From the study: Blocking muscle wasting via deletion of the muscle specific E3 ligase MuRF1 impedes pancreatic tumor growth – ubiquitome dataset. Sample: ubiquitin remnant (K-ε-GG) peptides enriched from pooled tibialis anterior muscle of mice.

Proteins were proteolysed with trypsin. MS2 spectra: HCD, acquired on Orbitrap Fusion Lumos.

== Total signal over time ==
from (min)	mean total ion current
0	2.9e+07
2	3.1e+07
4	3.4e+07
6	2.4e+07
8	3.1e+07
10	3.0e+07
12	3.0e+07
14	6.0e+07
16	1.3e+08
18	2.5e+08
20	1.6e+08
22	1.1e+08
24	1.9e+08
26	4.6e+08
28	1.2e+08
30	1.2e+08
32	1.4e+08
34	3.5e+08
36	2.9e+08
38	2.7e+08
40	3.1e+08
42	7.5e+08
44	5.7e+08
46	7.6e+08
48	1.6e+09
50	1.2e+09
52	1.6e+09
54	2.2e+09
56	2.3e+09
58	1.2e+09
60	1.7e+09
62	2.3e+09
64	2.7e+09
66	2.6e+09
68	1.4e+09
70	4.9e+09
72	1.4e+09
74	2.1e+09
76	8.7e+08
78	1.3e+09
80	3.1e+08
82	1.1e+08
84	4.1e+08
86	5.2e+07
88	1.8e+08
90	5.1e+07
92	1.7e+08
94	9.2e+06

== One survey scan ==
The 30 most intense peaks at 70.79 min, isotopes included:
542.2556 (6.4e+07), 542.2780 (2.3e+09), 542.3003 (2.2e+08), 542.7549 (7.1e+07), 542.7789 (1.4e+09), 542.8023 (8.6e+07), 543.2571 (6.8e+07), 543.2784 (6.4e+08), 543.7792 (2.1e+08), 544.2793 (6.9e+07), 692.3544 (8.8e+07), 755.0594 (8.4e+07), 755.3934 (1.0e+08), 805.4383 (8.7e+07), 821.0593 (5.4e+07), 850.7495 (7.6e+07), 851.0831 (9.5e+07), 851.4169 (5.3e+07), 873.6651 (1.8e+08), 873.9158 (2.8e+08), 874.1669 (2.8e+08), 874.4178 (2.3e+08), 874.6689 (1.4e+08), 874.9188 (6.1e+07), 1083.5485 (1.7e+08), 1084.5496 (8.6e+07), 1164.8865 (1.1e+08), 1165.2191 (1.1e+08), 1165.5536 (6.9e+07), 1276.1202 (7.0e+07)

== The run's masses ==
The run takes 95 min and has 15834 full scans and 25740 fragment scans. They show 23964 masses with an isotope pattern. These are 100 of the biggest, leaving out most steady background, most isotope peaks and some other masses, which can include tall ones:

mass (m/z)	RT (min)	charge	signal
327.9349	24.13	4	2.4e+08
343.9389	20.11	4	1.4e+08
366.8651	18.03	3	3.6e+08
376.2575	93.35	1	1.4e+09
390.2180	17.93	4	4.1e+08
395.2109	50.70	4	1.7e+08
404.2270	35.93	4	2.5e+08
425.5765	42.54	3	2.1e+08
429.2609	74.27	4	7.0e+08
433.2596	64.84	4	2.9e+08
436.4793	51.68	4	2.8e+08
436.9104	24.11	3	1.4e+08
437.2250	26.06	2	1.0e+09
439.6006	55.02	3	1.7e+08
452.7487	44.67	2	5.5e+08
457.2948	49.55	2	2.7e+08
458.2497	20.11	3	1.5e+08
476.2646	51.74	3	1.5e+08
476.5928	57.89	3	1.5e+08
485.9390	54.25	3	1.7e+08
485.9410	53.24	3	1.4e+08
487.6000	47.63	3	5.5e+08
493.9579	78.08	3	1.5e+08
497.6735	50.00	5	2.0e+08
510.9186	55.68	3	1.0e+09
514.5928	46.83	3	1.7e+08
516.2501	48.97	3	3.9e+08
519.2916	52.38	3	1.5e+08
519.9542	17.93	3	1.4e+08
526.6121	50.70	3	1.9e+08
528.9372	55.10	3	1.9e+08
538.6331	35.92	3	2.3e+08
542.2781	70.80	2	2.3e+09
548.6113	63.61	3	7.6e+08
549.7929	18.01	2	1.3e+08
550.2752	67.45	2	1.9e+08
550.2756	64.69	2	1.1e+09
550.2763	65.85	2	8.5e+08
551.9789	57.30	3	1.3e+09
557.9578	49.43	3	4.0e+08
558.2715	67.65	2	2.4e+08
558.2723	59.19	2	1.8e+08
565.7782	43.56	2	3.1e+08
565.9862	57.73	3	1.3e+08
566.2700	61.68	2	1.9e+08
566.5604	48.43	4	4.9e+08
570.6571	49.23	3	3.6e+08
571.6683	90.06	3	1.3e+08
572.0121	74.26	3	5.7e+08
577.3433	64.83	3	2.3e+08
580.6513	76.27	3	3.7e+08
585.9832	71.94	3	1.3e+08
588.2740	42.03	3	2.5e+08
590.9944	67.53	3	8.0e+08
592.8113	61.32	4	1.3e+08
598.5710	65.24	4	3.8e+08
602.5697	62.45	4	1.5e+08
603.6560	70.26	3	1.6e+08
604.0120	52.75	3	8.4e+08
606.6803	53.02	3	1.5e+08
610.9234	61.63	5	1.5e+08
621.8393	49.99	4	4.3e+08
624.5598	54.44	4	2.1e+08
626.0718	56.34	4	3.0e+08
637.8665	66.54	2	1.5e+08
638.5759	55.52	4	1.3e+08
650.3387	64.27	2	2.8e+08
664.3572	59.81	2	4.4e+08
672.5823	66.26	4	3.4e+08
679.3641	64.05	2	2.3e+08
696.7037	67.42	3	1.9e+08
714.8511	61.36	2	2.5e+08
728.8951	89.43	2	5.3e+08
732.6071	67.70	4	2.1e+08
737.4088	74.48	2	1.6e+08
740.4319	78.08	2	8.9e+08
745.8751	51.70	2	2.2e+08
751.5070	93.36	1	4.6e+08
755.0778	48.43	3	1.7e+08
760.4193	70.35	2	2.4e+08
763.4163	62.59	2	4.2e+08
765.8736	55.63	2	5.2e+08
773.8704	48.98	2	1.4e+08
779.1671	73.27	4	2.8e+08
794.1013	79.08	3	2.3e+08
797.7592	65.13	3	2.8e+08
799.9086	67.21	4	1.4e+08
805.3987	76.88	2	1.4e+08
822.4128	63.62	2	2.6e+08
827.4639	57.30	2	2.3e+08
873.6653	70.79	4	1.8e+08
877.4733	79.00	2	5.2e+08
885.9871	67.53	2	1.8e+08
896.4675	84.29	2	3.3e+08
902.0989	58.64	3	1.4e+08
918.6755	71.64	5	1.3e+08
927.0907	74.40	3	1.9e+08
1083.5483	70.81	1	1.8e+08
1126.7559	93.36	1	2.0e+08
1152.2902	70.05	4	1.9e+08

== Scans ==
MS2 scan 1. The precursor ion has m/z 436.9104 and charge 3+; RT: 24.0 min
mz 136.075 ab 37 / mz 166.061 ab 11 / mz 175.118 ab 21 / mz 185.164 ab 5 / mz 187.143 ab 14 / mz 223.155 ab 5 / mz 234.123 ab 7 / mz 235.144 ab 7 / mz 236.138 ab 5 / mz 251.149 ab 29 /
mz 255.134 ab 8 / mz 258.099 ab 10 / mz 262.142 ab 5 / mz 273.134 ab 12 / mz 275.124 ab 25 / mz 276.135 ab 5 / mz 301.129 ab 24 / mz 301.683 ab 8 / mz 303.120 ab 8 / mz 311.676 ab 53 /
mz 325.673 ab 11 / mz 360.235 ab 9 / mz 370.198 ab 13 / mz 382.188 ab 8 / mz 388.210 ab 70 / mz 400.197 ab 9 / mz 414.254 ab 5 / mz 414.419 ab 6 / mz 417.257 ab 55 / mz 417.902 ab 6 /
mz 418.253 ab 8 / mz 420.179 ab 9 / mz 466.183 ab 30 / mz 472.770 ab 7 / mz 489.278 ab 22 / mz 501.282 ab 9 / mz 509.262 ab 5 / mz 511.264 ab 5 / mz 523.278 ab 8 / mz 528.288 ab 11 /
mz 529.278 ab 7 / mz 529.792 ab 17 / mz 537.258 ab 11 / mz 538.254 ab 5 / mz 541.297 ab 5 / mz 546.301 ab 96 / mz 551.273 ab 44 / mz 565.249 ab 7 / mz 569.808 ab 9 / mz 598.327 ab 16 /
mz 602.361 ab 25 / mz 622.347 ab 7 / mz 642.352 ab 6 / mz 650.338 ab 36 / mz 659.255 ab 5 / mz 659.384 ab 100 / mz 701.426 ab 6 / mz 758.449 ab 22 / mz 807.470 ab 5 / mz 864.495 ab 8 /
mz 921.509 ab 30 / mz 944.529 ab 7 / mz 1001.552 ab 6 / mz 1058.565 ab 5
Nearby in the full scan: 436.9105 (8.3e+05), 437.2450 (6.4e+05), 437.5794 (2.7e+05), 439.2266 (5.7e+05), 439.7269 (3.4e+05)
Hits:
#1 IHHYVIEK[GG]R	0.99
From: Titin (Ttn, A2ASS6)
Ion assignments: {"175.12": "y1", "417.26": "y2", "546.30": "y3", "659.38": "y4", "758.45": "y5", "921.51": "y6", "1058.57": "y7", "529.79": "y7++", "598.33": "y8++", "251.15": "b2", "388.21": "b3", "551.27": "b4", "276.14": "b4++", "650.34": "b5", "325.67": "b5++", "528.29": "y3-H2O", "529.28": "y3-NH3", "642.35": "y4-NH3", "370.20": "b3-H2O", "223.16": "a2", "523.28": "a4", "622.35": "a5", "273.13": "HY-CO internal", "275.12": "HH internal", "301.13": "HY internal", "400.20": "HYV internal", "537.26": "HHYV internal", "136.08": "immonium Y"}

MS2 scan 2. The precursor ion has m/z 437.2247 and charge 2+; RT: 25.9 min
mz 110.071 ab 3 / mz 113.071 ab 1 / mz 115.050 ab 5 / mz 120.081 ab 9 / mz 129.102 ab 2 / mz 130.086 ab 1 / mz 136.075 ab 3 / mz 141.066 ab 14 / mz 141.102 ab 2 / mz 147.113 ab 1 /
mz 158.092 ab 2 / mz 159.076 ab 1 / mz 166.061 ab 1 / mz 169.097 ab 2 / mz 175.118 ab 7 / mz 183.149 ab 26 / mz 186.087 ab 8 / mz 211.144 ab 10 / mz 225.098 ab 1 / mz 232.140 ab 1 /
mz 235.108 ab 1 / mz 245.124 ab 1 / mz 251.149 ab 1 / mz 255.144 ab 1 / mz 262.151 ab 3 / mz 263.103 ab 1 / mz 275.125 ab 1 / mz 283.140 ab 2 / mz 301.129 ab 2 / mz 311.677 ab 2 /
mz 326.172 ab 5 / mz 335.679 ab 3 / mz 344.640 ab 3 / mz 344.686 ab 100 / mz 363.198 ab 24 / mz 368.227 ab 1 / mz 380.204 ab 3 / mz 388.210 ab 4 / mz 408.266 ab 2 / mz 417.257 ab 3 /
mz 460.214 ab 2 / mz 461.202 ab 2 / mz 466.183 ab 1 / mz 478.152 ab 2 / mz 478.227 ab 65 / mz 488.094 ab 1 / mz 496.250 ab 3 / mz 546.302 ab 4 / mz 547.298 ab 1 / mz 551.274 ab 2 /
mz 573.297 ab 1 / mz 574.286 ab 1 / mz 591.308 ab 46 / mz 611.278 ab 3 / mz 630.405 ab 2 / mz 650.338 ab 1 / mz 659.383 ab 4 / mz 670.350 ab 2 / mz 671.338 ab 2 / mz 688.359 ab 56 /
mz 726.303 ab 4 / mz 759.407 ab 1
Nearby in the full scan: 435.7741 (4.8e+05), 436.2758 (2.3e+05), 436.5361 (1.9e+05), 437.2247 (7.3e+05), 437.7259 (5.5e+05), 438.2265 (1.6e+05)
Hits:
#1 GGAPLDTSR	0.99
From: Myosin-binding protein C, fast-type (Mybpc2, Q5XKE0)
Ion assignments: {"175.12": "y1", "262.15": "y2", "363.20": "y3", "478.23": "y4", "591.31": "y5", "688.36": "y6", "344.69": "y6++", "380.20": "y7++", "115.05": "b2", "186.09": "b3", "283.14": "b4", "245.12": "y2-NH3", "460.21": "y4-H2O", "461.20": "y4-NH3", "573.30": "y5-H2O", "574.29": "y5-NH3", "670.35": "y6-H2O", "671.34": "y6-NH3", "335.68": "y6-H2O++", "158.09": "a3", "255.14": "a4", "141.10": "AP-CO internal", "169.10": "AP internal", "183.15": "PL-CO internal", "211.14": "PL internal", "326.17": "PLD internal"}

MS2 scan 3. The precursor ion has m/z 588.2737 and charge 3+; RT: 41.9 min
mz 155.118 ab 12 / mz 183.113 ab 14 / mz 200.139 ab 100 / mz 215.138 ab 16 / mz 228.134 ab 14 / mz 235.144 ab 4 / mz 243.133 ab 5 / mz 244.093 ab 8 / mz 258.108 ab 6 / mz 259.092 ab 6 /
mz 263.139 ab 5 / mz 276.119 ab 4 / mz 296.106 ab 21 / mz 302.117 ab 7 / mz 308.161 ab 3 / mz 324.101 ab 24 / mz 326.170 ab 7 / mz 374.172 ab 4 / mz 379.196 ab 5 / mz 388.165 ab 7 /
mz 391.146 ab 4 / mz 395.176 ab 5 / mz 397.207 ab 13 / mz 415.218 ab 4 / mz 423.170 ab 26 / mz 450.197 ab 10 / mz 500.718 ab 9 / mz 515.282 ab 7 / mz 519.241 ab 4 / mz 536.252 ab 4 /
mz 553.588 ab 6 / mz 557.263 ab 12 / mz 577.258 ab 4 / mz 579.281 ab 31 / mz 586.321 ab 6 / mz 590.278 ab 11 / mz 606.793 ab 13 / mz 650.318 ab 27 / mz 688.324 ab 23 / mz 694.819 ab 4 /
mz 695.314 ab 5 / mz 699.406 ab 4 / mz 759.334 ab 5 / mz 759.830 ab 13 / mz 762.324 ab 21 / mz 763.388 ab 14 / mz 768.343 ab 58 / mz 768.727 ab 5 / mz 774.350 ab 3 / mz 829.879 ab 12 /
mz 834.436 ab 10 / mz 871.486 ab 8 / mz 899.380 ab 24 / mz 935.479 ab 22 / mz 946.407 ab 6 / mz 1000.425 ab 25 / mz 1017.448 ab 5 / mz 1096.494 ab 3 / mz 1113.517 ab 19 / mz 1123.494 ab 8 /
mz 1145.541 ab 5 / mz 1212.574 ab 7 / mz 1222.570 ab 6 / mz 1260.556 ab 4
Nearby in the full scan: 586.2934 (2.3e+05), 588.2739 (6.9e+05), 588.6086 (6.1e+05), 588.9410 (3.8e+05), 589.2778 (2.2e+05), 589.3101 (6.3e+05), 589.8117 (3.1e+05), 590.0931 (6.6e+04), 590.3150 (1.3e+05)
Hits:
#1 NIC[Carbamidomethyl]YVITHGDAKDQE	0.99
From: Myosin regulatory light chain 11 (Myl11, P97457)
Ion assignments: {"276.12": "y2", "391.15": "y3", "519.24": "y4", "590.28": "y5", "762.32": "y7", "899.38": "y8", "450.20": "y8++", "1000.43": "y9", "500.72": "y9++", "1113.52": "y10", "557.26": "y10++", "1212.57": "y11", "606.79": "y11++", "688.32": "y12++", "768.34": "y13++", "228.13": "b2", "388.17": "b3", "763.39": "b6", "258.11": "y2-H2O", "259.09": "y2-NH3", "1096.49": "y10-NH3", "759.33": "y13-H2O++", "759.83": "y13-NH3++", "200.14": "a2", "215.14": "IT internal", "235.14": "YV-CO internal", "244.09": "DQ internal", "263.14": "YV internal", "296.11": "C[Carbamidomethyl]Y-CO internal", "324.10": "C[Carbamidomethyl]Y internal", "423.17": "C[Carbamidomethyl]YV internal", "536.25": "IC[Carbamidomethyl]YV internal"}

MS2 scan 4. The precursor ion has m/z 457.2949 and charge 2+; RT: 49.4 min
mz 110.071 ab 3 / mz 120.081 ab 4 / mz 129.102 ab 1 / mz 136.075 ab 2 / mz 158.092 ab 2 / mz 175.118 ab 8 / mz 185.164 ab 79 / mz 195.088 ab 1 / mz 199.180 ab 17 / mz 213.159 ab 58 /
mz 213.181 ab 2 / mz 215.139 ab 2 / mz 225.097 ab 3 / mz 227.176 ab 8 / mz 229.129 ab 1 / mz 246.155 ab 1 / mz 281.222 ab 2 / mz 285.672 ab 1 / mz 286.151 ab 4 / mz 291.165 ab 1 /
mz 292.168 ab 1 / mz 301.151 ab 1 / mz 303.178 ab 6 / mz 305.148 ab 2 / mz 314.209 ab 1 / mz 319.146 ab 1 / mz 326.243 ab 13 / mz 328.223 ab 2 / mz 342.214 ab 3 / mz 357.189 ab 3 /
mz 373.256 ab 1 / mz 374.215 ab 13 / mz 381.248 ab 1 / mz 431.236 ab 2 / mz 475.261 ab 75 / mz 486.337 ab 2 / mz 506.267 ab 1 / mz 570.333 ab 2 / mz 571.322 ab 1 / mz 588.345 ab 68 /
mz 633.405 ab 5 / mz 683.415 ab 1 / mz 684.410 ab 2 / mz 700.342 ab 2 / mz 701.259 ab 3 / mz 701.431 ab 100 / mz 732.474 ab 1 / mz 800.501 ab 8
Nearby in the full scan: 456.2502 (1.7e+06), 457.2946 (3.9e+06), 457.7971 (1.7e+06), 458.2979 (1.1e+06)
Hits:
#1 LVIITAGAR	0.99
From: L-lactate dehydrogenase A chain (Ldha, P06151) (or a close relative)
Ion assignments: {"175.12": "y1", "246.16": "y2", "303.18": "y3", "374.22": "y4", "475.26": "y5", "588.35": "y6", "701.43": "y7", "800.50": "y8", "213.16": "b2", "326.24": "b3", "158.09": "y1-NH3", "229.13": "y2-NH3", "286.15": "y3-NH3", "357.19": "y4-NH3", "570.33": "y6-H2O", "571.32": "y6-NH3", "285.67": "y6-H2O++", "683.42": "y7-H2O", "684.41": "y7-NH3", "342.21": "y7-H2O++", "185.16": "a2", "199.18": "II-CO internal", "215.14": "IT internal", "227.18": "II internal", "301.15": "TAGA internal", "328.22": "IIT internal"}

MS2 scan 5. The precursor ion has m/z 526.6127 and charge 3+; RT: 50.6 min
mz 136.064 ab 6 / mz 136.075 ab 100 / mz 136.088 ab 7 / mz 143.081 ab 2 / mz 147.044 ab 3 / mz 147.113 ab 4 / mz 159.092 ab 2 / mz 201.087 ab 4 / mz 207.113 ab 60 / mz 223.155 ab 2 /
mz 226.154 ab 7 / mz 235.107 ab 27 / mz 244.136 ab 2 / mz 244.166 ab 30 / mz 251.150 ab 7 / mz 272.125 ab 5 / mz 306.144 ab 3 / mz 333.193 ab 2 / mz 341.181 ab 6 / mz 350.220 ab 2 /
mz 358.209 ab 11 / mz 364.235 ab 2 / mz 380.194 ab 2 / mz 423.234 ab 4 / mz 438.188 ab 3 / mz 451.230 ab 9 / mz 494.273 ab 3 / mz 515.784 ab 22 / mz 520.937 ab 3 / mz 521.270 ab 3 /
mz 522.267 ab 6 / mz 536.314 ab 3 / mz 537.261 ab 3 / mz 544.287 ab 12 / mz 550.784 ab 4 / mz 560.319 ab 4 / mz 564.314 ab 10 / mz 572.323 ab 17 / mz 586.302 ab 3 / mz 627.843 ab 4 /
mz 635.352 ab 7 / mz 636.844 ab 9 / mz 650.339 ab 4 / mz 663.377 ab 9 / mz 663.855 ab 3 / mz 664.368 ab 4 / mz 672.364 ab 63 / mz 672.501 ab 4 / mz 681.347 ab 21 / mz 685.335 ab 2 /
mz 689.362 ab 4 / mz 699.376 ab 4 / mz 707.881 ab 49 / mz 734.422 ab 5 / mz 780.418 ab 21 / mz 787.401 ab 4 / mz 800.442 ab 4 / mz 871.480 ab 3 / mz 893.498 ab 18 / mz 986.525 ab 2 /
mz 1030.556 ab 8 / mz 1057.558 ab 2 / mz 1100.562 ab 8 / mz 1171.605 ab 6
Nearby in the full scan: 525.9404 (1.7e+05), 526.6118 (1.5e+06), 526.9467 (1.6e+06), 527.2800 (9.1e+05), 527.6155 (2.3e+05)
Hits:
#1 YAAELHLVHWNPK	0.99
From: Carbonic anhydrase 3 (Ca3, P16015)
Ion assignments: {"147.11": "y1", "244.17": "y2", "358.21": "y3", "544.29": "y4", "681.35": "y5", "341.18": "y5++", "780.42": "y6", "893.50": "y7", "1030.56": "y8", "515.78": "y8++", "572.32": "y9++", "636.84": "y10++", "672.36": "y11++", "707.88": "y12++", "235.11": "b2", "306.14": "b3", "685.34": "b6", "226.15": "y2-H2O", "627.84": "y10-H2O++", "663.86": "y11-NH3++", "699.38": "y12-NH3++", "207.11": "a2", "520.94": "precursor-NH3+++", "143.08": "AA internal", "201.09": "AE internal", "223.16": "LH-CO internal", "251.15": "LH internal", "272.13": "AAE internal", "350.22": "HLV internal", "364.24": "LHL internal", "380.19": "ELH internal", "438.19": "HWN internal", "451.23": "AELH internal", "136.08": "immonium Y", "159.09": "immonium W", "521.27": "precursor-NH3+++ iso1"}

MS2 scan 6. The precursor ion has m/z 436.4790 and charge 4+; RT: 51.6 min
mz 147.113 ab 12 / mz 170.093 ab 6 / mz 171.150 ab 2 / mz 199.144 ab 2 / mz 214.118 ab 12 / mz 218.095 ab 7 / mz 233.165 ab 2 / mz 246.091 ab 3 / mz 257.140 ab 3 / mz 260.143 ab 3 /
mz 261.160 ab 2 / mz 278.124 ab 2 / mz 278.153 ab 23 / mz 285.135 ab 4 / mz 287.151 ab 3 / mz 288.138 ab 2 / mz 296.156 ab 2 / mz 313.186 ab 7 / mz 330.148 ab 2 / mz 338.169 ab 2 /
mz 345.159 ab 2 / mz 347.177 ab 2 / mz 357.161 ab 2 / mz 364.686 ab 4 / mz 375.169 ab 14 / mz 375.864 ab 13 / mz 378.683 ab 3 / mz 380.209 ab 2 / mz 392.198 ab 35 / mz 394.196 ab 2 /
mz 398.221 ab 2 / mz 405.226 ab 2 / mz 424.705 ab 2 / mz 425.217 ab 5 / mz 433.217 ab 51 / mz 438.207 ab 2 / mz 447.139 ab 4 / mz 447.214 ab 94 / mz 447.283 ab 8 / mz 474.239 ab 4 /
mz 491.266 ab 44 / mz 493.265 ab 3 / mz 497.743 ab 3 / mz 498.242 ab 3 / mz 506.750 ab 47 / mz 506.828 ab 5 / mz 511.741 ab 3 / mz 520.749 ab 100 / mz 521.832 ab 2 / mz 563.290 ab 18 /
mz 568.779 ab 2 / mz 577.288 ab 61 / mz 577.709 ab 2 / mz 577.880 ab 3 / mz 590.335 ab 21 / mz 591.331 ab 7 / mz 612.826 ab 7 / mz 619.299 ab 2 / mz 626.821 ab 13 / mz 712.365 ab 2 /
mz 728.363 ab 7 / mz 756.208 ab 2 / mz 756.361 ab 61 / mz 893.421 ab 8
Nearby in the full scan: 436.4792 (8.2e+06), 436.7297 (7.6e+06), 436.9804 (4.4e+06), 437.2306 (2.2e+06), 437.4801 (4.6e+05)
Hits:
#1 FREWHHFLVVNMK	0.99
From: Phosphatidylethanolamine-binding protein 1 (Pebp1, P70296)
Ion assignments: {"147.11": "y1", "278.15": "y2", "392.20": "y3", "491.27": "y4", "590.34": "y5", "433.22": "b3", "619.30": "b4", "756.36": "b5", "378.68": "b5++", "893.42": "b6", "447.21": "b6++", "520.75": "b7++", "577.29": "b8++", "626.82": "b9++", "260.14": "y2-H2O", "375.17": "y3-NH3", "474.24": "y4-NH3", "287.15": "b2-NH3", "438.21": "b6-H2O++", "511.74": "b7-H2O++", "568.78": "b8-NH3++", "405.23": "a3", "728.36": "a5", "171.15": "VV-CO internal", "199.14": "VV internal", "214.12": "VN internal", "218.10": "NM-CO internal", "233.17": "FL-CO internal", "246.09": "NM internal", "257.14": "HF-CO internal", "261.16": "FL internal", "285.14": "HF internal", "313.19": "VVN internal", "345.16": "VNM internal", "398.22": "HFL internal"}

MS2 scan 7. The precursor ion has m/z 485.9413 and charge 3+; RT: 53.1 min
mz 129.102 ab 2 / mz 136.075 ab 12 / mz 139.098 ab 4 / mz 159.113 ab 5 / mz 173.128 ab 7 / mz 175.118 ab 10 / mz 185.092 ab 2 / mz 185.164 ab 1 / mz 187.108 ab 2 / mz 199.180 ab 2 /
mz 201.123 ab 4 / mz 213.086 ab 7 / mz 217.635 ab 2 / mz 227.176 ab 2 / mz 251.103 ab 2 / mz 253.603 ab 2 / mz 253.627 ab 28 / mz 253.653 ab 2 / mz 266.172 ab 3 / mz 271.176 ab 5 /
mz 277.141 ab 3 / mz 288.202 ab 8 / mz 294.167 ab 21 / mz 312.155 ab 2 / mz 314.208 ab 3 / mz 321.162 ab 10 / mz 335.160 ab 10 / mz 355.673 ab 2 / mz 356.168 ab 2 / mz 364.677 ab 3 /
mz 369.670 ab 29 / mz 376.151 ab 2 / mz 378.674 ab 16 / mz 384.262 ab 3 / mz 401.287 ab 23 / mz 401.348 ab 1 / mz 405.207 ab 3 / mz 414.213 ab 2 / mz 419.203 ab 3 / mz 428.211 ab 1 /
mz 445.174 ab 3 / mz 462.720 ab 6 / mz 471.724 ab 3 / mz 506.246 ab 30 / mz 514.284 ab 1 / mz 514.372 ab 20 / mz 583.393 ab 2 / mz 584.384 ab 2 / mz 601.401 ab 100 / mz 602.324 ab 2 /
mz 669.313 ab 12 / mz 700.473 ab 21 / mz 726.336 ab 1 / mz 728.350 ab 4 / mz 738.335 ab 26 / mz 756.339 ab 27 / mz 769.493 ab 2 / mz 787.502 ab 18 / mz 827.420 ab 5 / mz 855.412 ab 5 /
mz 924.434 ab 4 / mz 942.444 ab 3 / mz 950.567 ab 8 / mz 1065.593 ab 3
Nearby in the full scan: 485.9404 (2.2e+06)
Hits:
#1 RHPDYSVSLLLR	0.99
From: Albumin (Alb, P07724)
Ion assignments: {"175.12": "y1", "288.20": "y2", "401.29": "y3", "514.37": "y4", "601.40": "y5", "700.47": "y6", "787.50": "y7", "950.57": "y8", "1065.59": "y9", "294.17": "b2", "506.25": "b4", "253.63": "b4++", "669.31": "b5", "335.16": "b5++", "756.34": "b6", "378.67": "b6++", "855.41": "b7", "428.21": "b7++", "942.44": "b8", "471.72": "b8++", "271.18": "y2-NH3", "384.26": "y3-NH3", "583.39": "y5-H2O", "584.38": "y5-NH3", "769.49": "y7-H2O", "277.14": "b2-NH3", "187.11": "b3-H2O++", "738.34": "b6-H2O", "369.67": "b6-H2O++", "419.20": "b7-H2O++", "924.43": "b8-H2O", "462.72": "b8-H2O++", "266.17": "a2", "728.35": "a6", "827.42": "a7", "173.13": "SL-CO internal", "185.09": "PD-CO internal", "199.18": "LL-CO internal", "201.12": "SL internal", "213.09": "PD internal", "227.18": "LL internal", "251.10": "YS internal", "314.21": "SLL internal", "376.15": "PDY internal", "136.08": "immonium Y"}

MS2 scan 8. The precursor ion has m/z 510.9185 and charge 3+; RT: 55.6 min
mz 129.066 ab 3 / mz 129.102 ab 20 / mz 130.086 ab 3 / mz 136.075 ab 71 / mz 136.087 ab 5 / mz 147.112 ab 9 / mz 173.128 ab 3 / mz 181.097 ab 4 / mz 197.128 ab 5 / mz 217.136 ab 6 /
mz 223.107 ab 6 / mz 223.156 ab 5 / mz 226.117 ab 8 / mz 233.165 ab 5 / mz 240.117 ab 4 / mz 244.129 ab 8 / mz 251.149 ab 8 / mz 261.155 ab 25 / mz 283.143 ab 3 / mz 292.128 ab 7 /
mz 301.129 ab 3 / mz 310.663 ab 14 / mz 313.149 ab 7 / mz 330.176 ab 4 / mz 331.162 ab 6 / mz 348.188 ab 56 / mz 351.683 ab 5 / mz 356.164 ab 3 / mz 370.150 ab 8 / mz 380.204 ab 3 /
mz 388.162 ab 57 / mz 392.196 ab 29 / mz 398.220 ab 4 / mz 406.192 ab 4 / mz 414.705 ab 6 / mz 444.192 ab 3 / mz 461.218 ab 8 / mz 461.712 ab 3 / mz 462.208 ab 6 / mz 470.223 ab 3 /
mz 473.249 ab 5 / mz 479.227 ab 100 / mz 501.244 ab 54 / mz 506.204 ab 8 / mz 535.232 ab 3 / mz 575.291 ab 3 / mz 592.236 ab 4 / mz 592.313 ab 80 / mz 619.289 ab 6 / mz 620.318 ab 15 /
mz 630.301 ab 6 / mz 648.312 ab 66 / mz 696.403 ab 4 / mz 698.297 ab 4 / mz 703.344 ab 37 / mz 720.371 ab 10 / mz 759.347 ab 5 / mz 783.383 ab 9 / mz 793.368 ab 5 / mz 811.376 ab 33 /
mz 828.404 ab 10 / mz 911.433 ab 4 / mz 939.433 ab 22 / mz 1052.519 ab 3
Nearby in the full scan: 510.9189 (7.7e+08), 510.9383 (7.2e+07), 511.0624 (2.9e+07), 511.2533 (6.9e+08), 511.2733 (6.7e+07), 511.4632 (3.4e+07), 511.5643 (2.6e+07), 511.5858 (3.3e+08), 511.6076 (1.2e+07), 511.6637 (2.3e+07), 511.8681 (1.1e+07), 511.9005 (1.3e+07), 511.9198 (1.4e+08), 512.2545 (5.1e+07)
Hits:
#1 SYHIFYQIMSNK	0.99
From: Myosin-4 (Myh4, Q5SX39) (or a close relative)
Ion assignments: {"147.11": "y1", "261.16": "y2", "348.19": "y3", "479.23": "y4", "240.12": "y4++", "592.31": "y5", "720.37": "y6", "388.16": "b3", "501.24": "b4", "648.31": "b5", "811.38": "b6", "406.19": "b6++", "939.43": "b7", "470.22": "b7++", "1052.52": "b8", "129.10": "y1-H2O", "130.09": "y1-NH3", "244.13": "y2-NH3", "330.18": "y3-H2O", "331.16": "y3-NH3", "461.22": "y4-H2O", "575.29": "y5-NH3", "703.34": "y6-NH3", "351.68": "y6-H2O++", "370.15": "b3-H2O", "630.30": "b5-H2O", "793.37": "b6-H2O", "461.71": "b7-NH3++", "223.11": "a2", "473.25": "a4", "620.32": "a5", "783.38": "a6", "223.16": "HI-CO internal", "251.15": "HI internal", "292.13": "YQ internal", "301.13": "YH internal", "398.22": "HIF internal", "136.08": "immonium Y"}

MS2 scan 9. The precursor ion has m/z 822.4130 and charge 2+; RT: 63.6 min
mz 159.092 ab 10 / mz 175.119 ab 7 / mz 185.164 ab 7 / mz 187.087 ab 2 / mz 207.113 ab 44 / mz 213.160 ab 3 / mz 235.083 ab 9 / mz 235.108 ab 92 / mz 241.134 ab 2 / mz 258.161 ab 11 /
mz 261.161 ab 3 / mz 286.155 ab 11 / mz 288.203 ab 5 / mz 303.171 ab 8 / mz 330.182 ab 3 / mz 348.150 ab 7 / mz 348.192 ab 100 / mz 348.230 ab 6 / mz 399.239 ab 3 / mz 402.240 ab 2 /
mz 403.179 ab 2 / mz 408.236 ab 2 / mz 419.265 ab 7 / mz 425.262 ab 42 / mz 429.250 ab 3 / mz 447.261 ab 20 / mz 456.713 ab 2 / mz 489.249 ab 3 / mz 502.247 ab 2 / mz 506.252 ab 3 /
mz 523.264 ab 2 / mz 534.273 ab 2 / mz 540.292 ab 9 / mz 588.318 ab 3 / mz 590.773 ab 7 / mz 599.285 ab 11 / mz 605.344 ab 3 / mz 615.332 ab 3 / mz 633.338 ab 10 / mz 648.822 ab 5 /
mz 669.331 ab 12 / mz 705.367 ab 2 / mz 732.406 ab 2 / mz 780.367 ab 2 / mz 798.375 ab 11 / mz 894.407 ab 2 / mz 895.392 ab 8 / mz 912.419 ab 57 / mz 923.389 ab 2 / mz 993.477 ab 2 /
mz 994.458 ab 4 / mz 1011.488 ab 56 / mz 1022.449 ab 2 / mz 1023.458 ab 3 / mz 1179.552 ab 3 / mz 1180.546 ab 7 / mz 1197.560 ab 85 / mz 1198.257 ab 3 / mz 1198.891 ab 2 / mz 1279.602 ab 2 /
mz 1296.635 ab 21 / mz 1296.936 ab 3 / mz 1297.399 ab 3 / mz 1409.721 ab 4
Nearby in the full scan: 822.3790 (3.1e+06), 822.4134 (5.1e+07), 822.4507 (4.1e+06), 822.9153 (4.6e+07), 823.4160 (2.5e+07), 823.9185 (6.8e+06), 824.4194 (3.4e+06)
Hits:
#1 SFLVWVNEEDHLR	0.99
From: Creatine kinase M-type (Ckm, P07310)
Ion assignments: {"175.12": "y1", "288.20": "y2", "425.26": "y3", "540.29": "y4", "669.33": "y5", "798.38": "y6", "912.42": "y7", "456.71": "y7++", "1011.49": "y8", "506.25": "y8++", "1197.56": "y9", "599.29": "y9++", "1296.64": "y10", "648.82": "y10++", "1409.72": "y11", "705.37": "y11++", "235.11": "b2", "348.19": "b3", "447.26": "b4", "633.34": "b5", "732.41": "b6", "408.24": "y3-NH3", "523.26": "y4-NH3", "780.37": "y6-H2O", "894.41": "y7-H2O", "895.39": "y7-NH3", "993.48": "y8-H2O", "994.46": "y8-NH3", "1179.55": "y9-H2O", "1180.55": "y9-NH3", "590.77": "y9-NH3++", "1279.60": "y10-NH3", "330.18": "b3-H2O", "429.25": "b4-H2O", "615.33": "b5-H2O", "207.11": "a2", "419.27": "a4", "605.34": "a5", "185.16": "LV-CO internal", "213.16": "LV internal", "258.16": "VW-CO internal", "261.16": "FL internal", "286.16": "VW internal", "399.24": "LVW internal", "159.09": "immonium W"}

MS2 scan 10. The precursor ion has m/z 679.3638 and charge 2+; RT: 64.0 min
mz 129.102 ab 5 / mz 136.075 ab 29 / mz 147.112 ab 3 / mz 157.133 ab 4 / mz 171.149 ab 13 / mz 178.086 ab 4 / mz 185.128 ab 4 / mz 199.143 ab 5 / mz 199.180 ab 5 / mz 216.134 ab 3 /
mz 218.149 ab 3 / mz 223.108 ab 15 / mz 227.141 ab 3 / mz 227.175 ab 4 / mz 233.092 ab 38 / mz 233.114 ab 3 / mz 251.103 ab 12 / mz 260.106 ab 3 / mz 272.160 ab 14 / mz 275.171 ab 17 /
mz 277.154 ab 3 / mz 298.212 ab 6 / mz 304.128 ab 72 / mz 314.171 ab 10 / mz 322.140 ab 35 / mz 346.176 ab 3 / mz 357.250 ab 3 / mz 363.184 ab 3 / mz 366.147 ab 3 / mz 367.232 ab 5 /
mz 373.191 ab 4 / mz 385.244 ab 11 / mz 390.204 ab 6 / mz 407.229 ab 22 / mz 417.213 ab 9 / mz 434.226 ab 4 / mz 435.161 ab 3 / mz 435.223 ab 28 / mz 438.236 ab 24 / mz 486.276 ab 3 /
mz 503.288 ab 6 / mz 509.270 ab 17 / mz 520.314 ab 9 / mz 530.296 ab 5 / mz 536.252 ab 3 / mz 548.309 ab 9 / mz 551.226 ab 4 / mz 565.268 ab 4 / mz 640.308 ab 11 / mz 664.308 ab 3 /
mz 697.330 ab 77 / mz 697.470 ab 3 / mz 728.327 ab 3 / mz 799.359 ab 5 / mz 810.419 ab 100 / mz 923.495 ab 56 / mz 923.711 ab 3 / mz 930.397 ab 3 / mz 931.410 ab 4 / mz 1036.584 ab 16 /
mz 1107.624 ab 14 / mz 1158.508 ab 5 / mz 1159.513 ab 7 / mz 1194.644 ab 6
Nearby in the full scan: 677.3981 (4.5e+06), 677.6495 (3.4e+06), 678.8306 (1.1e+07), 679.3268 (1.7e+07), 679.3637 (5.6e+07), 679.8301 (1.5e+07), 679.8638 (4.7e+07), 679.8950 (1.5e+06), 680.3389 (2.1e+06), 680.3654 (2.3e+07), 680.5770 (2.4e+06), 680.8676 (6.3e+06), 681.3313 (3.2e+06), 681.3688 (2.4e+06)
Hits:
#1 YSALIIGMAYGAK	0.99
From: ATP synthase F(0) complex subunit e, mitochondrial (Atp5me, Q06185)
Ion assignments: {"147.11": "y1", "218.15": "y2", "275.17": "y3", "438.24": "y4", "509.27": "y5", "640.31": "y6", "697.33": "y7", "810.42": "y8", "923.50": "y9", "1036.58": "y10", "1107.62": "y11", "1194.64": "y12", "251.10": "b2", "322.14": "b3", "435.22": "b4", "548.31": "b5", "129.10": "y1-H2O", "233.09": "b2-H2O", "304.13": "b3-H2O", "417.21": "b4-H2O", "530.30": "b5-H2O", "223.11": "a2", "407.23": "a4", "520.31": "a5", "157.13": "AL-CO internal", "185.13": "AL internal", "199.18": "LI-CO internal", "227.18": "LI internal", "260.11": "GMA internal", "272.16": "SAL internal", "298.21": "ALI internal", "366.15": "MAY internal", "373.19": "IGMA internal", "385.24": "SALI internal", "136.08": "immonium Y"}
Apparently also in the isolation window: VVDLMAYMASKE (2+, m/z 678.83): b2 199.14, b3 314.17, y3 363.18, y4 434.23, y5 565.27, y6 728.33, y7 799.36, y8 930.40, y10 1158.51

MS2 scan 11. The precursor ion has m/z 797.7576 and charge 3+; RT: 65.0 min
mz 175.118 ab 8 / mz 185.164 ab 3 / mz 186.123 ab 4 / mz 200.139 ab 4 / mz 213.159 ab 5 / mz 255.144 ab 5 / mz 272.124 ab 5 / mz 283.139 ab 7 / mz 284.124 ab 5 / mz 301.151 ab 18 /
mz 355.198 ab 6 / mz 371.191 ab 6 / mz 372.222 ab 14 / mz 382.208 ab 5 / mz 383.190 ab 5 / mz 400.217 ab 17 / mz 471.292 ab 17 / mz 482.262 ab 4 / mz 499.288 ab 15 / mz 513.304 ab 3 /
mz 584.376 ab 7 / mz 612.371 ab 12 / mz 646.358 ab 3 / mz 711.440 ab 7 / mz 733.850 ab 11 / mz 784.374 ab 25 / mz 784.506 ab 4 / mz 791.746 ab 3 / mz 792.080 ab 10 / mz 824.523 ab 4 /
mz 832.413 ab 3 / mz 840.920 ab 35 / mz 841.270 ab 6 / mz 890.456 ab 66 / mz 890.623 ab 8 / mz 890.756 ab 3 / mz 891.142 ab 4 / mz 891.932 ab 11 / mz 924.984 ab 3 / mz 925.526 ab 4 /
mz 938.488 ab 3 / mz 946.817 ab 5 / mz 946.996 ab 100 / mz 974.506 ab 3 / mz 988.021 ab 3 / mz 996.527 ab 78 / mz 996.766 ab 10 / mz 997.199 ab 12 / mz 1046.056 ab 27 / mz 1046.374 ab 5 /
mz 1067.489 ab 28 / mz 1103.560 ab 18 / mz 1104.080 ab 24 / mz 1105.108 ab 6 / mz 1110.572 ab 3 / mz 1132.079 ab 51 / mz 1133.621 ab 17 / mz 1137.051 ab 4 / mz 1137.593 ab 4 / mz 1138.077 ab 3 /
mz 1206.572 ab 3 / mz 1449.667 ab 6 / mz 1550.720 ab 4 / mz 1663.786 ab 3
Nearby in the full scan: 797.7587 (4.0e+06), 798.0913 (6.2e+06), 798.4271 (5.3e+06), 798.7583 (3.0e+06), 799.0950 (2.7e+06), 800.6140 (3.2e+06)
Hits:
#1 KGDVVIVLTGWRPGSGFTNTMR	0.99
From: Pyruvate kinase PKM (Pkm, P52480)
Ion assignments: {"175.12": "y1", "1067.49": "y10", "733.85": "y13++", "784.37": "y14++", "840.92": "y15++", "890.46": "y16++", "947.00": "y17++", "996.53": "y18++", "1046.06": "y19++", "1103.56": "y20++", "1132.08": "y21++", "186.12": "b2", "301.15": "b3", "400.22": "b4", "499.29": "b5", "612.37": "b6", "711.44": "b7", "824.52": "b8", "1206.57": "y11-NH3", "1449.67": "y13-NH3", "1550.72": "y14-NH3", "1663.79": "y15-NH3", "832.41": "y15-NH3++", "938.49": "y17-NH3++", "988.02": "y18-NH3++", "283.14": "b3-H2O", "284.12": "b3-NH3", "382.21": "b4-H2O", "383.19": "b4-NH3", "482.26": "b5-NH3", "372.22": "a4", "471.29": "a5", "584.38": "a6", "791.75": "precursor-H2O+++", "792.08": "precursor-NH3+++", "185.16": "VI-CO internal", "213.16": "VI internal", "272.12": "GDV internal", "371.19": "GDVV internal"}

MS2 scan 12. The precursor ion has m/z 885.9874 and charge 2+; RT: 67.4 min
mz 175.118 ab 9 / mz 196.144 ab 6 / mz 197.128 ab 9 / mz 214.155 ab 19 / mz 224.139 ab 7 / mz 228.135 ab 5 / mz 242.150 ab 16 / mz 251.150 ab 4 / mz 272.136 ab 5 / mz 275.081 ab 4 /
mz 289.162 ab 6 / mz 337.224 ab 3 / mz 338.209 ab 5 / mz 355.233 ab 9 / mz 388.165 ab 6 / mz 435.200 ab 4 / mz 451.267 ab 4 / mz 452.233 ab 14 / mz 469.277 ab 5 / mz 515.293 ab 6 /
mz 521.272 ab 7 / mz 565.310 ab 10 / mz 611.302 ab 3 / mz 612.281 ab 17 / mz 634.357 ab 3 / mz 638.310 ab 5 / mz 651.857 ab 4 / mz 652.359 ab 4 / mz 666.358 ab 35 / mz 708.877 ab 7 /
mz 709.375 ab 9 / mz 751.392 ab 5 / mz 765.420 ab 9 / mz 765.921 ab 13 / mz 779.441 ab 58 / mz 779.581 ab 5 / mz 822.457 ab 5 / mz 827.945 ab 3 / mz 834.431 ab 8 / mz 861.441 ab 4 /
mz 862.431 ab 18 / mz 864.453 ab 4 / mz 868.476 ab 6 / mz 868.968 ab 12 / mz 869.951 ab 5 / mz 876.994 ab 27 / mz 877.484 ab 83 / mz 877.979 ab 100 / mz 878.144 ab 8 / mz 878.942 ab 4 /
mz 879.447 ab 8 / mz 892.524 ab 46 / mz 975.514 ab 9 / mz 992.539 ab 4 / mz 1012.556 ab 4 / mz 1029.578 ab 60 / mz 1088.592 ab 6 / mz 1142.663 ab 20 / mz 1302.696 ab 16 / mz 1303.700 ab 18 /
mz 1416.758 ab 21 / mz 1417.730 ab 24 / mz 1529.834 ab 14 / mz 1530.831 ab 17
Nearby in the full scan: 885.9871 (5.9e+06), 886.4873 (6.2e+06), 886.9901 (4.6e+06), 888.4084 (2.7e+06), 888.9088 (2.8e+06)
Hits:
#1 QLLNC[Carbamidomethyl]LHIITLYNR	0.99
From: Glycogen phosphorylase, muscle form (Pygm, Q9WUB3) (or a close relative)
Ion assignments: {"175.12": "y1", "289.16": "y2", "452.23": "y3", "565.31": "y4", "666.36": "y5", "779.44": "y6", "892.52": "y7", "1029.58": "y8", "515.29": "y8++", "1142.66": "y9", "1302.70": "y10", "651.86": "y10++", "1416.76": "y11", "708.88": "y11++", "1529.83": "y12", "765.42": "y12++", "242.15": "b2", "355.23": "b3", "469.28": "b4", "879.45": "b7", "992.54": "b8", "272.14": "y2-NH3", "435.20": "y3-NH3", "1012.56": "y8-NH3", "224.14": "b2-H2O", "337.22": "b3-H2O", "338.21": "b3-NH3", "451.27": "b4-H2O", "611.30": "b5-H2O", "612.28": "b5-NH3", "861.44": "b7-H2O", "862.43": "b7-NH3", "975.51": "b8-NH3", "1088.59": "b9-NH3", "214.16": "a2", "876.99": "precursor-H2O++", "877.48": "precursor-NH3++", "228.14": "LN internal", "251.15": "LH internal", "275.08": "NC[Carbamidomethyl] internal", "388.17": "LNC[Carbamidomethyl] internal", "652.36": "y10++ iso1", "709.38": "y11++ iso1", "765.92": "y12++ iso1", "877.98": "precursor-NH3++ iso1", "1303.70": "y10 iso1", "1530.83": "y12 iso1"}

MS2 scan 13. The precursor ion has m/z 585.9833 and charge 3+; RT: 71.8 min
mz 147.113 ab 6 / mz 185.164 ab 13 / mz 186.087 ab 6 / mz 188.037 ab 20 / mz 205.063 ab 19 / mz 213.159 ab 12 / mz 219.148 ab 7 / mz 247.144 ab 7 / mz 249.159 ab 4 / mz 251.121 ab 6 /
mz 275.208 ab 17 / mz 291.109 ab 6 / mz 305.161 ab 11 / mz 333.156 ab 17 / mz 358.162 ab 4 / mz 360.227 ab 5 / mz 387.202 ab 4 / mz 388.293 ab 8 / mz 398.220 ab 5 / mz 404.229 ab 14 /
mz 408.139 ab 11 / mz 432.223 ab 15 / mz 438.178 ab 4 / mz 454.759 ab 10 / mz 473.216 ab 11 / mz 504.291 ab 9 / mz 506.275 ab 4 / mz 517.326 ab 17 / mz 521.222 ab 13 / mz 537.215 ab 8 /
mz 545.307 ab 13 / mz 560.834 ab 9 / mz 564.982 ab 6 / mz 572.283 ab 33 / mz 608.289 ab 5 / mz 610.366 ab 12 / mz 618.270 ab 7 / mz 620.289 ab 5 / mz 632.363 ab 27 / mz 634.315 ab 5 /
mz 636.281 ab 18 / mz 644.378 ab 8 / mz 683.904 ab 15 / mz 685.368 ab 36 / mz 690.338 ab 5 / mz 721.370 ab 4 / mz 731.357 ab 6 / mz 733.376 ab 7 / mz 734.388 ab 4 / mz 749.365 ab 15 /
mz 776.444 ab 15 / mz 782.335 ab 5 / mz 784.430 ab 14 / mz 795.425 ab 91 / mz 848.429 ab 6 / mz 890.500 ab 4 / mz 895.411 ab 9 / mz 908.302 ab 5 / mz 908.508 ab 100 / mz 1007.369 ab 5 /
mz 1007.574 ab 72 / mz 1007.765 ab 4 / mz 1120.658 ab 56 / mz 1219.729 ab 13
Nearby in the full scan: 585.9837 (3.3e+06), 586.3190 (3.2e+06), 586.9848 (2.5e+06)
Hits:
#1 GM[Oxidation]GGAFVLVLYDEIKK	0.99
From: ADP/ATP translocase 1 (Slc25a4, P48962) (or a close relative)
Ion assignments: {"147.11": "y1", "275.21": "y2", "388.29": "y3", "517.33": "y4", "632.36": "y5", "795.43": "y6", "398.22": "y6++", "908.51": "y7", "454.76": "y7++", "1007.57": "y8", "504.29": "y8++", "1120.66": "y9", "560.83": "y9++", "1219.73": "y10", "610.37": "y10++", "683.90": "y11++", "776.44": "y14++", "205.06": "b2", "537.22": "b6", "636.28": "b7", "749.37": "b8", "848.43": "b9", "890.50": "y7-H2O", "473.22": "b6-CH4SO", "572.28": "b7-CH4SO", "618.27": "b7-H2O", "685.37": "b8-CH4SO", "731.36": "b8-H2O", "784.43": "b9-CH4SO", "608.29": "a7", "721.37": "a8", "185.16": "VL-CO internal", "186.09": "GGA internal", "213.16": "VL internal", "219.15": "FV-CO internal", "247.14": "FV internal", "333.16": "GGAF internal", "358.16": "DEI internal", "360.23": "FVL internal", "408.14": "YDE internal", "521.22": "LYDE internal"}

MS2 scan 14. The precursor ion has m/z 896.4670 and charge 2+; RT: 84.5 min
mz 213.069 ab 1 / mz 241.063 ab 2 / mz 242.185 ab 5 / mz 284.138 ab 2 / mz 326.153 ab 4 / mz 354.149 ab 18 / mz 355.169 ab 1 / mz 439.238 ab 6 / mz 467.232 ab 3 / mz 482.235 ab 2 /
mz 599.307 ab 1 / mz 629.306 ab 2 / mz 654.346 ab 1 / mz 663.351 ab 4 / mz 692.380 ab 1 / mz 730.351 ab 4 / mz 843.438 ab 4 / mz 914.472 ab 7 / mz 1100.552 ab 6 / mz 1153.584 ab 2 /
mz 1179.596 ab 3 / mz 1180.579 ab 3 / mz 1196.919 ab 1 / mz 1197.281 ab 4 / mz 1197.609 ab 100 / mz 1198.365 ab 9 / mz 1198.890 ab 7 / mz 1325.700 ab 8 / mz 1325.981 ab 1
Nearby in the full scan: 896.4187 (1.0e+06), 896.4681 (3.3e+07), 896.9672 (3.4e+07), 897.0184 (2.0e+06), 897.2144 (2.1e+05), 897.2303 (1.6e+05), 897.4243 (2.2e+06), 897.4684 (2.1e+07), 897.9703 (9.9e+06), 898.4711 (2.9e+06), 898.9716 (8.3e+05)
Hits:
#1 C[Pyro-carbamidomethyl]PLLKPWALTFSYGR	0.75
From: Fructose-bisphosphate aldolase A (Aldoa, P05064), if the peptide is right
Ion assignments: {"482.24": "y4", "629.31": "y5", "730.35": "y6", "843.44": "y7", "914.47": "y8", "1100.55": "y9", "1197.61": "y10", "599.31": "y10++", "1325.70": "y11", "663.35": "y11++", "241.06": "b2", "354.15": "b3", "467.23": "b4", "692.38": "b6", "1179.60": "y10-H2O", "1180.58": "y10-NH3", "654.35": "y11-H2O++", "213.07": "a2", "326.15": "a3", "439.24": "a4", "242.19": "LK internal", "284.14": "PW internal"}

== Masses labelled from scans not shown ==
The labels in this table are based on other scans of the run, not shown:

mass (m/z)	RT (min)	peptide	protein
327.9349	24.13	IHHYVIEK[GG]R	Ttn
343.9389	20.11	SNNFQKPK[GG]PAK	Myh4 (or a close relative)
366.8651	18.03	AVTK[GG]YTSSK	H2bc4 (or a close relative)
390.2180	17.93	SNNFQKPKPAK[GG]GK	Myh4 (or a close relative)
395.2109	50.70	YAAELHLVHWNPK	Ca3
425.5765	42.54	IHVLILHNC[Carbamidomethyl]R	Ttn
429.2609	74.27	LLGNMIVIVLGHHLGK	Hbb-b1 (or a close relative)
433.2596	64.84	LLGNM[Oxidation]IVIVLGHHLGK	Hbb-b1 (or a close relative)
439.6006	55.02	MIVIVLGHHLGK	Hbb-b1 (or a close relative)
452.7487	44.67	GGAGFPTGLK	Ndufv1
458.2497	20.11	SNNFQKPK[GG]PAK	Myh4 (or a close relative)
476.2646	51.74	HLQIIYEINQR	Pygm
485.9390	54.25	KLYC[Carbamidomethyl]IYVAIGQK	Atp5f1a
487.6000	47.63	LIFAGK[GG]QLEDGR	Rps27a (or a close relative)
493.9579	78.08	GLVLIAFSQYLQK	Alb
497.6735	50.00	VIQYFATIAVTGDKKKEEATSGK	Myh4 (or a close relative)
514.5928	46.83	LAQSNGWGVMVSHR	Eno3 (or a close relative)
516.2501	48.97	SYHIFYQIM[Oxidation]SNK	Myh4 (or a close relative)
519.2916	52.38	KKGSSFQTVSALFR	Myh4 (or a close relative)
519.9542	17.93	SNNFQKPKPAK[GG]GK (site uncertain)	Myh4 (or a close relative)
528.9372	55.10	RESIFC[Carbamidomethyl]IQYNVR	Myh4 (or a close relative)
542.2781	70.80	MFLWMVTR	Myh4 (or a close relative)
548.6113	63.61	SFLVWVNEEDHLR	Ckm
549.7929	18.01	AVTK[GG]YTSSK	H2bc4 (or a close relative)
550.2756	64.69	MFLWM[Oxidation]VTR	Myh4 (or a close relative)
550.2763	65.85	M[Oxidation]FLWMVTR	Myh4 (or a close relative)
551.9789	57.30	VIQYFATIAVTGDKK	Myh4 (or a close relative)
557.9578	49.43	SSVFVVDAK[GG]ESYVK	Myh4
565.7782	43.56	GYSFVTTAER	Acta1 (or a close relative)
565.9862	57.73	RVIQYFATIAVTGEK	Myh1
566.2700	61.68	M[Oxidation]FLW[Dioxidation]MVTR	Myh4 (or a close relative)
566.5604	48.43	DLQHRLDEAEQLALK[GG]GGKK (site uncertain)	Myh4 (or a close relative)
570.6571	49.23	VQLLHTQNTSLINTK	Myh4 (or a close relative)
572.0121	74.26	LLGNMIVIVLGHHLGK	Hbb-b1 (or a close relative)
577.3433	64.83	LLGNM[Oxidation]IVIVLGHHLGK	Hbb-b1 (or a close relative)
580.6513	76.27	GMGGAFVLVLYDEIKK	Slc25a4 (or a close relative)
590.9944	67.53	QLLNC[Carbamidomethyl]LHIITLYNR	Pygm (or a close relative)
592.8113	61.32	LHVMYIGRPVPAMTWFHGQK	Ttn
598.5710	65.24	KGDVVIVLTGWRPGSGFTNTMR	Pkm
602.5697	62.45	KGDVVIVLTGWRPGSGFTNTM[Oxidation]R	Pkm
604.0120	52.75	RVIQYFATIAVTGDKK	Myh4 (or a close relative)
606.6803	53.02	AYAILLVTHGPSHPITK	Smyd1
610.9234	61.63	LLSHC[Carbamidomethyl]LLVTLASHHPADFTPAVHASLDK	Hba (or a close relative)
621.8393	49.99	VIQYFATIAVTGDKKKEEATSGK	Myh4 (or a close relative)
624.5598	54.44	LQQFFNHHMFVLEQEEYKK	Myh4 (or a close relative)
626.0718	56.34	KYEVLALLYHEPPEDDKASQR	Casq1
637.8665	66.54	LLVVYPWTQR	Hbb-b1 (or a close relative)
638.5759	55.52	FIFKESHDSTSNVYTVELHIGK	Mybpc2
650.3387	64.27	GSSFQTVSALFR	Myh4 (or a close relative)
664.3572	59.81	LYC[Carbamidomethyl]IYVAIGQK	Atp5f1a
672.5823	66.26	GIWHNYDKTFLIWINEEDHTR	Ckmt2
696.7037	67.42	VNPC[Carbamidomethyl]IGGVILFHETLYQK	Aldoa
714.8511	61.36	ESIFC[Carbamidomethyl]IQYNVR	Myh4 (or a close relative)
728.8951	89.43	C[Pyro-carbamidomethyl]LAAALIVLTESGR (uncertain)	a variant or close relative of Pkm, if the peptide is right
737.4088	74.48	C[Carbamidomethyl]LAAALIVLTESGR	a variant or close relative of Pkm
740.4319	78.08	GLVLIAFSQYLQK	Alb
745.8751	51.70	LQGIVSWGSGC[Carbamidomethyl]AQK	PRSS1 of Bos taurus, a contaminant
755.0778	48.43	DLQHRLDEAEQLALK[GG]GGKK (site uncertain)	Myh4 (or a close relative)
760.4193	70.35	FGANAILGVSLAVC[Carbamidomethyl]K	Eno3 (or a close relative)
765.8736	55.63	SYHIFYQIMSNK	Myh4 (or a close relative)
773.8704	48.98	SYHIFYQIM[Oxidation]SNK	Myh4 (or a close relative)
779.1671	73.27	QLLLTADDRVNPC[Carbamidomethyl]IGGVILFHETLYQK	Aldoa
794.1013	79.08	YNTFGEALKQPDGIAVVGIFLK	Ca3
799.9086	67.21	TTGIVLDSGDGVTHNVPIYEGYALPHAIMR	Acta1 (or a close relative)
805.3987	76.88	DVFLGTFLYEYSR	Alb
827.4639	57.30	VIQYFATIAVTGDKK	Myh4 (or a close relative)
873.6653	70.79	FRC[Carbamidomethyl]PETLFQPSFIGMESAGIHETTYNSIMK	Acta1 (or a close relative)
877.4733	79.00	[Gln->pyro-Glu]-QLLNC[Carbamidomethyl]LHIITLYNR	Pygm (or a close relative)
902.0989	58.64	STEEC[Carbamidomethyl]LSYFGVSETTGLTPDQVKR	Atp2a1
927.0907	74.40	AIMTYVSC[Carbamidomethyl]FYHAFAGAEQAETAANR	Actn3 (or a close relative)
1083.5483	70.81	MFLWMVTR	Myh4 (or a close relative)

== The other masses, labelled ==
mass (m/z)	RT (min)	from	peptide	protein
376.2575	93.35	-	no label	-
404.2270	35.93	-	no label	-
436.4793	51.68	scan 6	FREWHHFLVVNMK	Pebp1
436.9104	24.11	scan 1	IHHYVIEK[GG]R	Ttn
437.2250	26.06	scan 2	GGAPLDTSR	Mybpc2
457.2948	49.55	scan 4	LVIITAGAR	Ldha (or a close relative)
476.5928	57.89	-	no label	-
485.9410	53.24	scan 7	RHPDYSVSLLLR	Alb
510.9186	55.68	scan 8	SYHIFYQIMSNK	Myh4 (or a close relative)
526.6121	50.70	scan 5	YAAELHLVHWNPK	Ca3
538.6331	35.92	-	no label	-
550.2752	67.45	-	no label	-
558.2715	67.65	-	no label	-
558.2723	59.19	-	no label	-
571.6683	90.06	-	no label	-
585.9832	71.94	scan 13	GM[Oxidation]GGAFVLVLYDEIKK	Slc25a4 (or a close relative)
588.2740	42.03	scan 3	NIC[Carbamidomethyl]YVITHGDAKDQE	Myl11
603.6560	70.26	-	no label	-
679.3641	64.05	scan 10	YSALIIGMAYGAK	Atp5me
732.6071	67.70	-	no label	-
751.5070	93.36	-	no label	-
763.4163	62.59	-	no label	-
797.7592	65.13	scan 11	KGDVVIVLTGWRPGSGFTNTMR	Pkm
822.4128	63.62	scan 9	SFLVWVNEEDHLR	Ckm
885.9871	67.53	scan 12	QLLNC[Carbamidomethyl]LHIITLYNR	Pygm (or a close relative)
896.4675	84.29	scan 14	C[Pyro-carbamidomethyl]PLLKPWALTFSYGR (uncertain)	Aldoa, if the peptide is right
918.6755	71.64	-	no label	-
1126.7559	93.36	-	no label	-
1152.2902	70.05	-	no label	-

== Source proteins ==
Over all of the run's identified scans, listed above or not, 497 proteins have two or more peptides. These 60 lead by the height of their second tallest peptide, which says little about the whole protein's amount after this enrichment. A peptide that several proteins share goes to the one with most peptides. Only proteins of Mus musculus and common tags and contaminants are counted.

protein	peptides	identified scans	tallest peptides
Myosin-4 (Myh4, Q5SX39)	387	1205	2.3e+09 1.3e+09 1.0e+09
Pyruvate kinase PKM (Pkm, P52480)	40	108	5.3e+08 3.8e+08 2.9e+07
Actin, alpha skeletal muscle (Acta1, P68134)	58	271	4.1e+08 3.1e+08 2.2e+08
Fructose-bisphosphate aldolase A (Aldoa, P05064)	66	174	3.3e+08 2.8e+08 1.9e+08
Glycogen phosphorylase, muscle form (Pygm, Q9WUB3)	73	166	8.0e+08 2.8e+08 1.5e+08
Titin (Ttn, A2ASS6)	931	1367	2.4e+08 2.1e+08 1.3e+08
Carbonic anhydrase 3 (Ca3, P16015)	27	68	2.3e+08 1.9e+08 1.8e+07
Beta-enolase (Eno3, P21550)	43	118	2.4e+08 1.7e+08 5.0e+07
Hemoglobin subunit beta-1 (Hbb-b1, P02088)	23	112	5.7e+08 1.7e+08 1.5e+08
ATP synthase F(1) complex subunit alpha, mitochondrial (Atp5f1a, Q03265)	34	50	4.4e+08 1.7e+08 9.3e+07
Albumin (Alb, P07724)	34	60	8.9e+08 1.4e+08 1.4e+08
Myosin-binding protein C, fast-type (Mybpc2, Q5XKE0)	86	143	1.0e+09 1.3e+08 5.8e+07
Creatine kinase M-type (Ckm, P07310)	67	190	7.6e+08 1.2e+08 8.0e+07
Myosin-1 (Myh1, Q5SX40)	75	150	1.3e+08 1.2e+08 6.3e+07
Glyceraldehyde-3-phosphate dehydrogenase (Gapdh, P16858)	45	111	1.9e+08 1.2e+08 9.6e+07
Serine protease 1 (PRSS1, P00760, Bos taurus), a common contaminant	26	58	2.2e+08 8.8e+07 7.4e+07
Triosephosphate isomerase (Tpi1, P17751)	28	50	1.3e+08 8.4e+07 2.3e+07
Sarcoplasmic/endoplasmic reticulum calcium ATPase 1 (Atp2a1, Q8R429)	88	239	1.4e+08 8.2e+07 6.7e+07
ADP/ATP translocase 1 (Slc25a4, P48962)	25	48	3.7e+08 8.0e+07 4.4e+07
Alpha-actinin-3 (Actn3, O88990)	61	123	1.9e+08 7.3e+07 6.0e+07
Elongation factor 1-alpha 2 (Eef1a2, P62631)	17	38	5.1e+08 7.0e+07 4.2e+07
Phosphatidylethanolamine-binding protein 1 (Pebp1, P70296)	5	43	2.8e+08 6.3e+07 2.4e+06
Myosin regulatory light chain 11 (Myl11, P97457)	31	79	2.5e+08 5.7e+07 5.3e+07
L-lactate dehydrogenase A chain (Ldha, P06151)	34	61	2.7e+08 5.6e+07 1.2e+07
Tropomyosin beta chain (Tpm2, P58774)	26	44	5.9e+07 5.5e+07 4.2e+07
Hemoglobin subunit alpha (Hba, P01942)	39	61	1.5e+08 5.3e+07 3.3e+07
Ubiquitin-ribosomal protein eS31 fusion protein (Rps27a, P62983)	18	33	5.5e+08 5.2e+07 2.6e+07
Myomesin 2 (Myom2, Q14BI5)	77	126	1.2e+08 4.7e+07 1.9e+07
Creatine kinase S-type, mitochondrial (Ckmt2, Q6P8J7)	16	34	3.4e+08 4.7e+07 2.2e+07
Parvalbumin alpha (Pvalb, P32848)	19	41	1.2e+08 4.6e+07 2.2e+07
Albumin (ALB, P02769, Bos taurus), a common contaminant	11	18	5.2e+07 4.5e+07 1.4e+07
Cytochrome c oxidase subunit 5B, mitochondrial (Cox5b, P19536)	5	7	4.7e+07 4.5e+07 7.6e+06
Carnitine O-palmitoyltransferase 1, muscle isoform (Cpt1b, Q924X2)	14	22	4.7e+07 3.6e+07 6.3e+06
ATP synthase F(1) complex catalytic subunit beta, mitochondrial (Atp5f1b, P56480)	20	34	4.5e+07 3.2e+07 2.2e+07
Succinate--CoA ligase [ADP-forming] subunit beta, mitochondrial (Sucla2, Q9Z2I9)	10	19	3.0e+07 2.9e+07 5.6e+06
Tropomyosin alpha-1 chain (Tpm1, P58771)	46	79	3.3e+07 2.7e+07 1.4e+07
Myosin light chain 1/3, skeletal muscle isoform (Myl1, P05977)	37	94	8.2e+07 2.6e+07 2.0e+07
Adenylate kinase isoenzyme 1 (Ak1, Q9R0Y5)	13	21	1.1e+08 2.3e+07 2.2e+07
Troponin I, fast skeletal muscle (Tnni2, P13412)	18	31	5.4e+07 2.2e+07 6.3e+06
Protein disulfide-isomerase (P4hb, P09103)	2	5	3.0e+07 2.1e+07
Phosphoglycerate mutase 2 (Pgam2, O70250)	29	49	9.6e+07 2.0e+07 9.1e+06
Very-long-chain enoyl-CoA reductase (Tecr, Q9CY27)	4	25	2.6e+07 2.0e+07 2.5e+06
Myomesin-1 (Myom1, Q62234)	52	83	7.0e+07 1.8e+07 1.6e+07
Alpha-actinin-2 (Actn2, Q9JI91)	24	35	8.4e+07 1.8e+07 9.7e+06
Glucose-6-phosphate isomerase (Gpi, P06745)	14	22	2.3e+07 1.7e+07 1.3e+07
ATP-dependent 6-phosphofructokinase, muscle type (Pfkm, P47857)	24	36	3.3e+07 1.6e+07 1.5e+07
Myoglobin (Mb, P04247)	13	24	4.1e+07 1.6e+07 3.5e+06
Glutathione S-transferase Mu 1 (Gstm1, P10649)	6	15	4.1e+07 1.6e+07 0
Mitochondrial 2-oxoglutarate/malate carrier protein (Slc25a11, Q9CR62)	6	11	4.4e+07 1.6e+07 1.1e+07
Ryanodine receptor 1 (Ryr1, E9PZQ0)	46	54	2.2e+07 1.5e+07 1.4e+07
Hemopexin (Hpx, Q91X72)	7	12	1.7e+07 1.4e+07 9.6e+06
Solute carrier family 25 member 3 (Slc25a3, Q8VEM8)	8	9	2.2e+07 1.4e+07 2.3e+06
Troponin T, fast skeletal muscle (Tnnt3, Q9QZ47)	36	71	2.8e+07 1.3e+07 5.7e+06
Troponin C, skeletal muscle (Tnnc2, P20801)	9	15	6.5e+07 1.3e+07 1.1e+07
UTP--glucose-1-phosphate uridylyltransferase (Ugp2, Q91ZJ5)	18	29	1.5e+07 1.2e+07 7.7e+06
Myozenin-1 (Myoz1, Q9JK37)	14	25	2.7e+07 1.2e+07 2.7e+06
Glycogen debranching enzyme (Agl, F8VPN4)	16	17	1.3e+07 1.2e+07 4.4e+06
Myosin-binding protein C, slow-type (Mybpc1, A0A571BEN1)	36	57	1.1e+08 1.1e+07 1.1e+07
Carbonic anhydrase 2 (Ca2, P00920)	6	19	1.6e+07 1.1e+07 7.4e+06
Dihydrolipoyllysine-residue acetyltransferase component of pyruvate dehydrogenase complex, mitochondrial (Dlat, Q8BMF4)	8	13	1.2e+07 1.1e+07 3.3e+06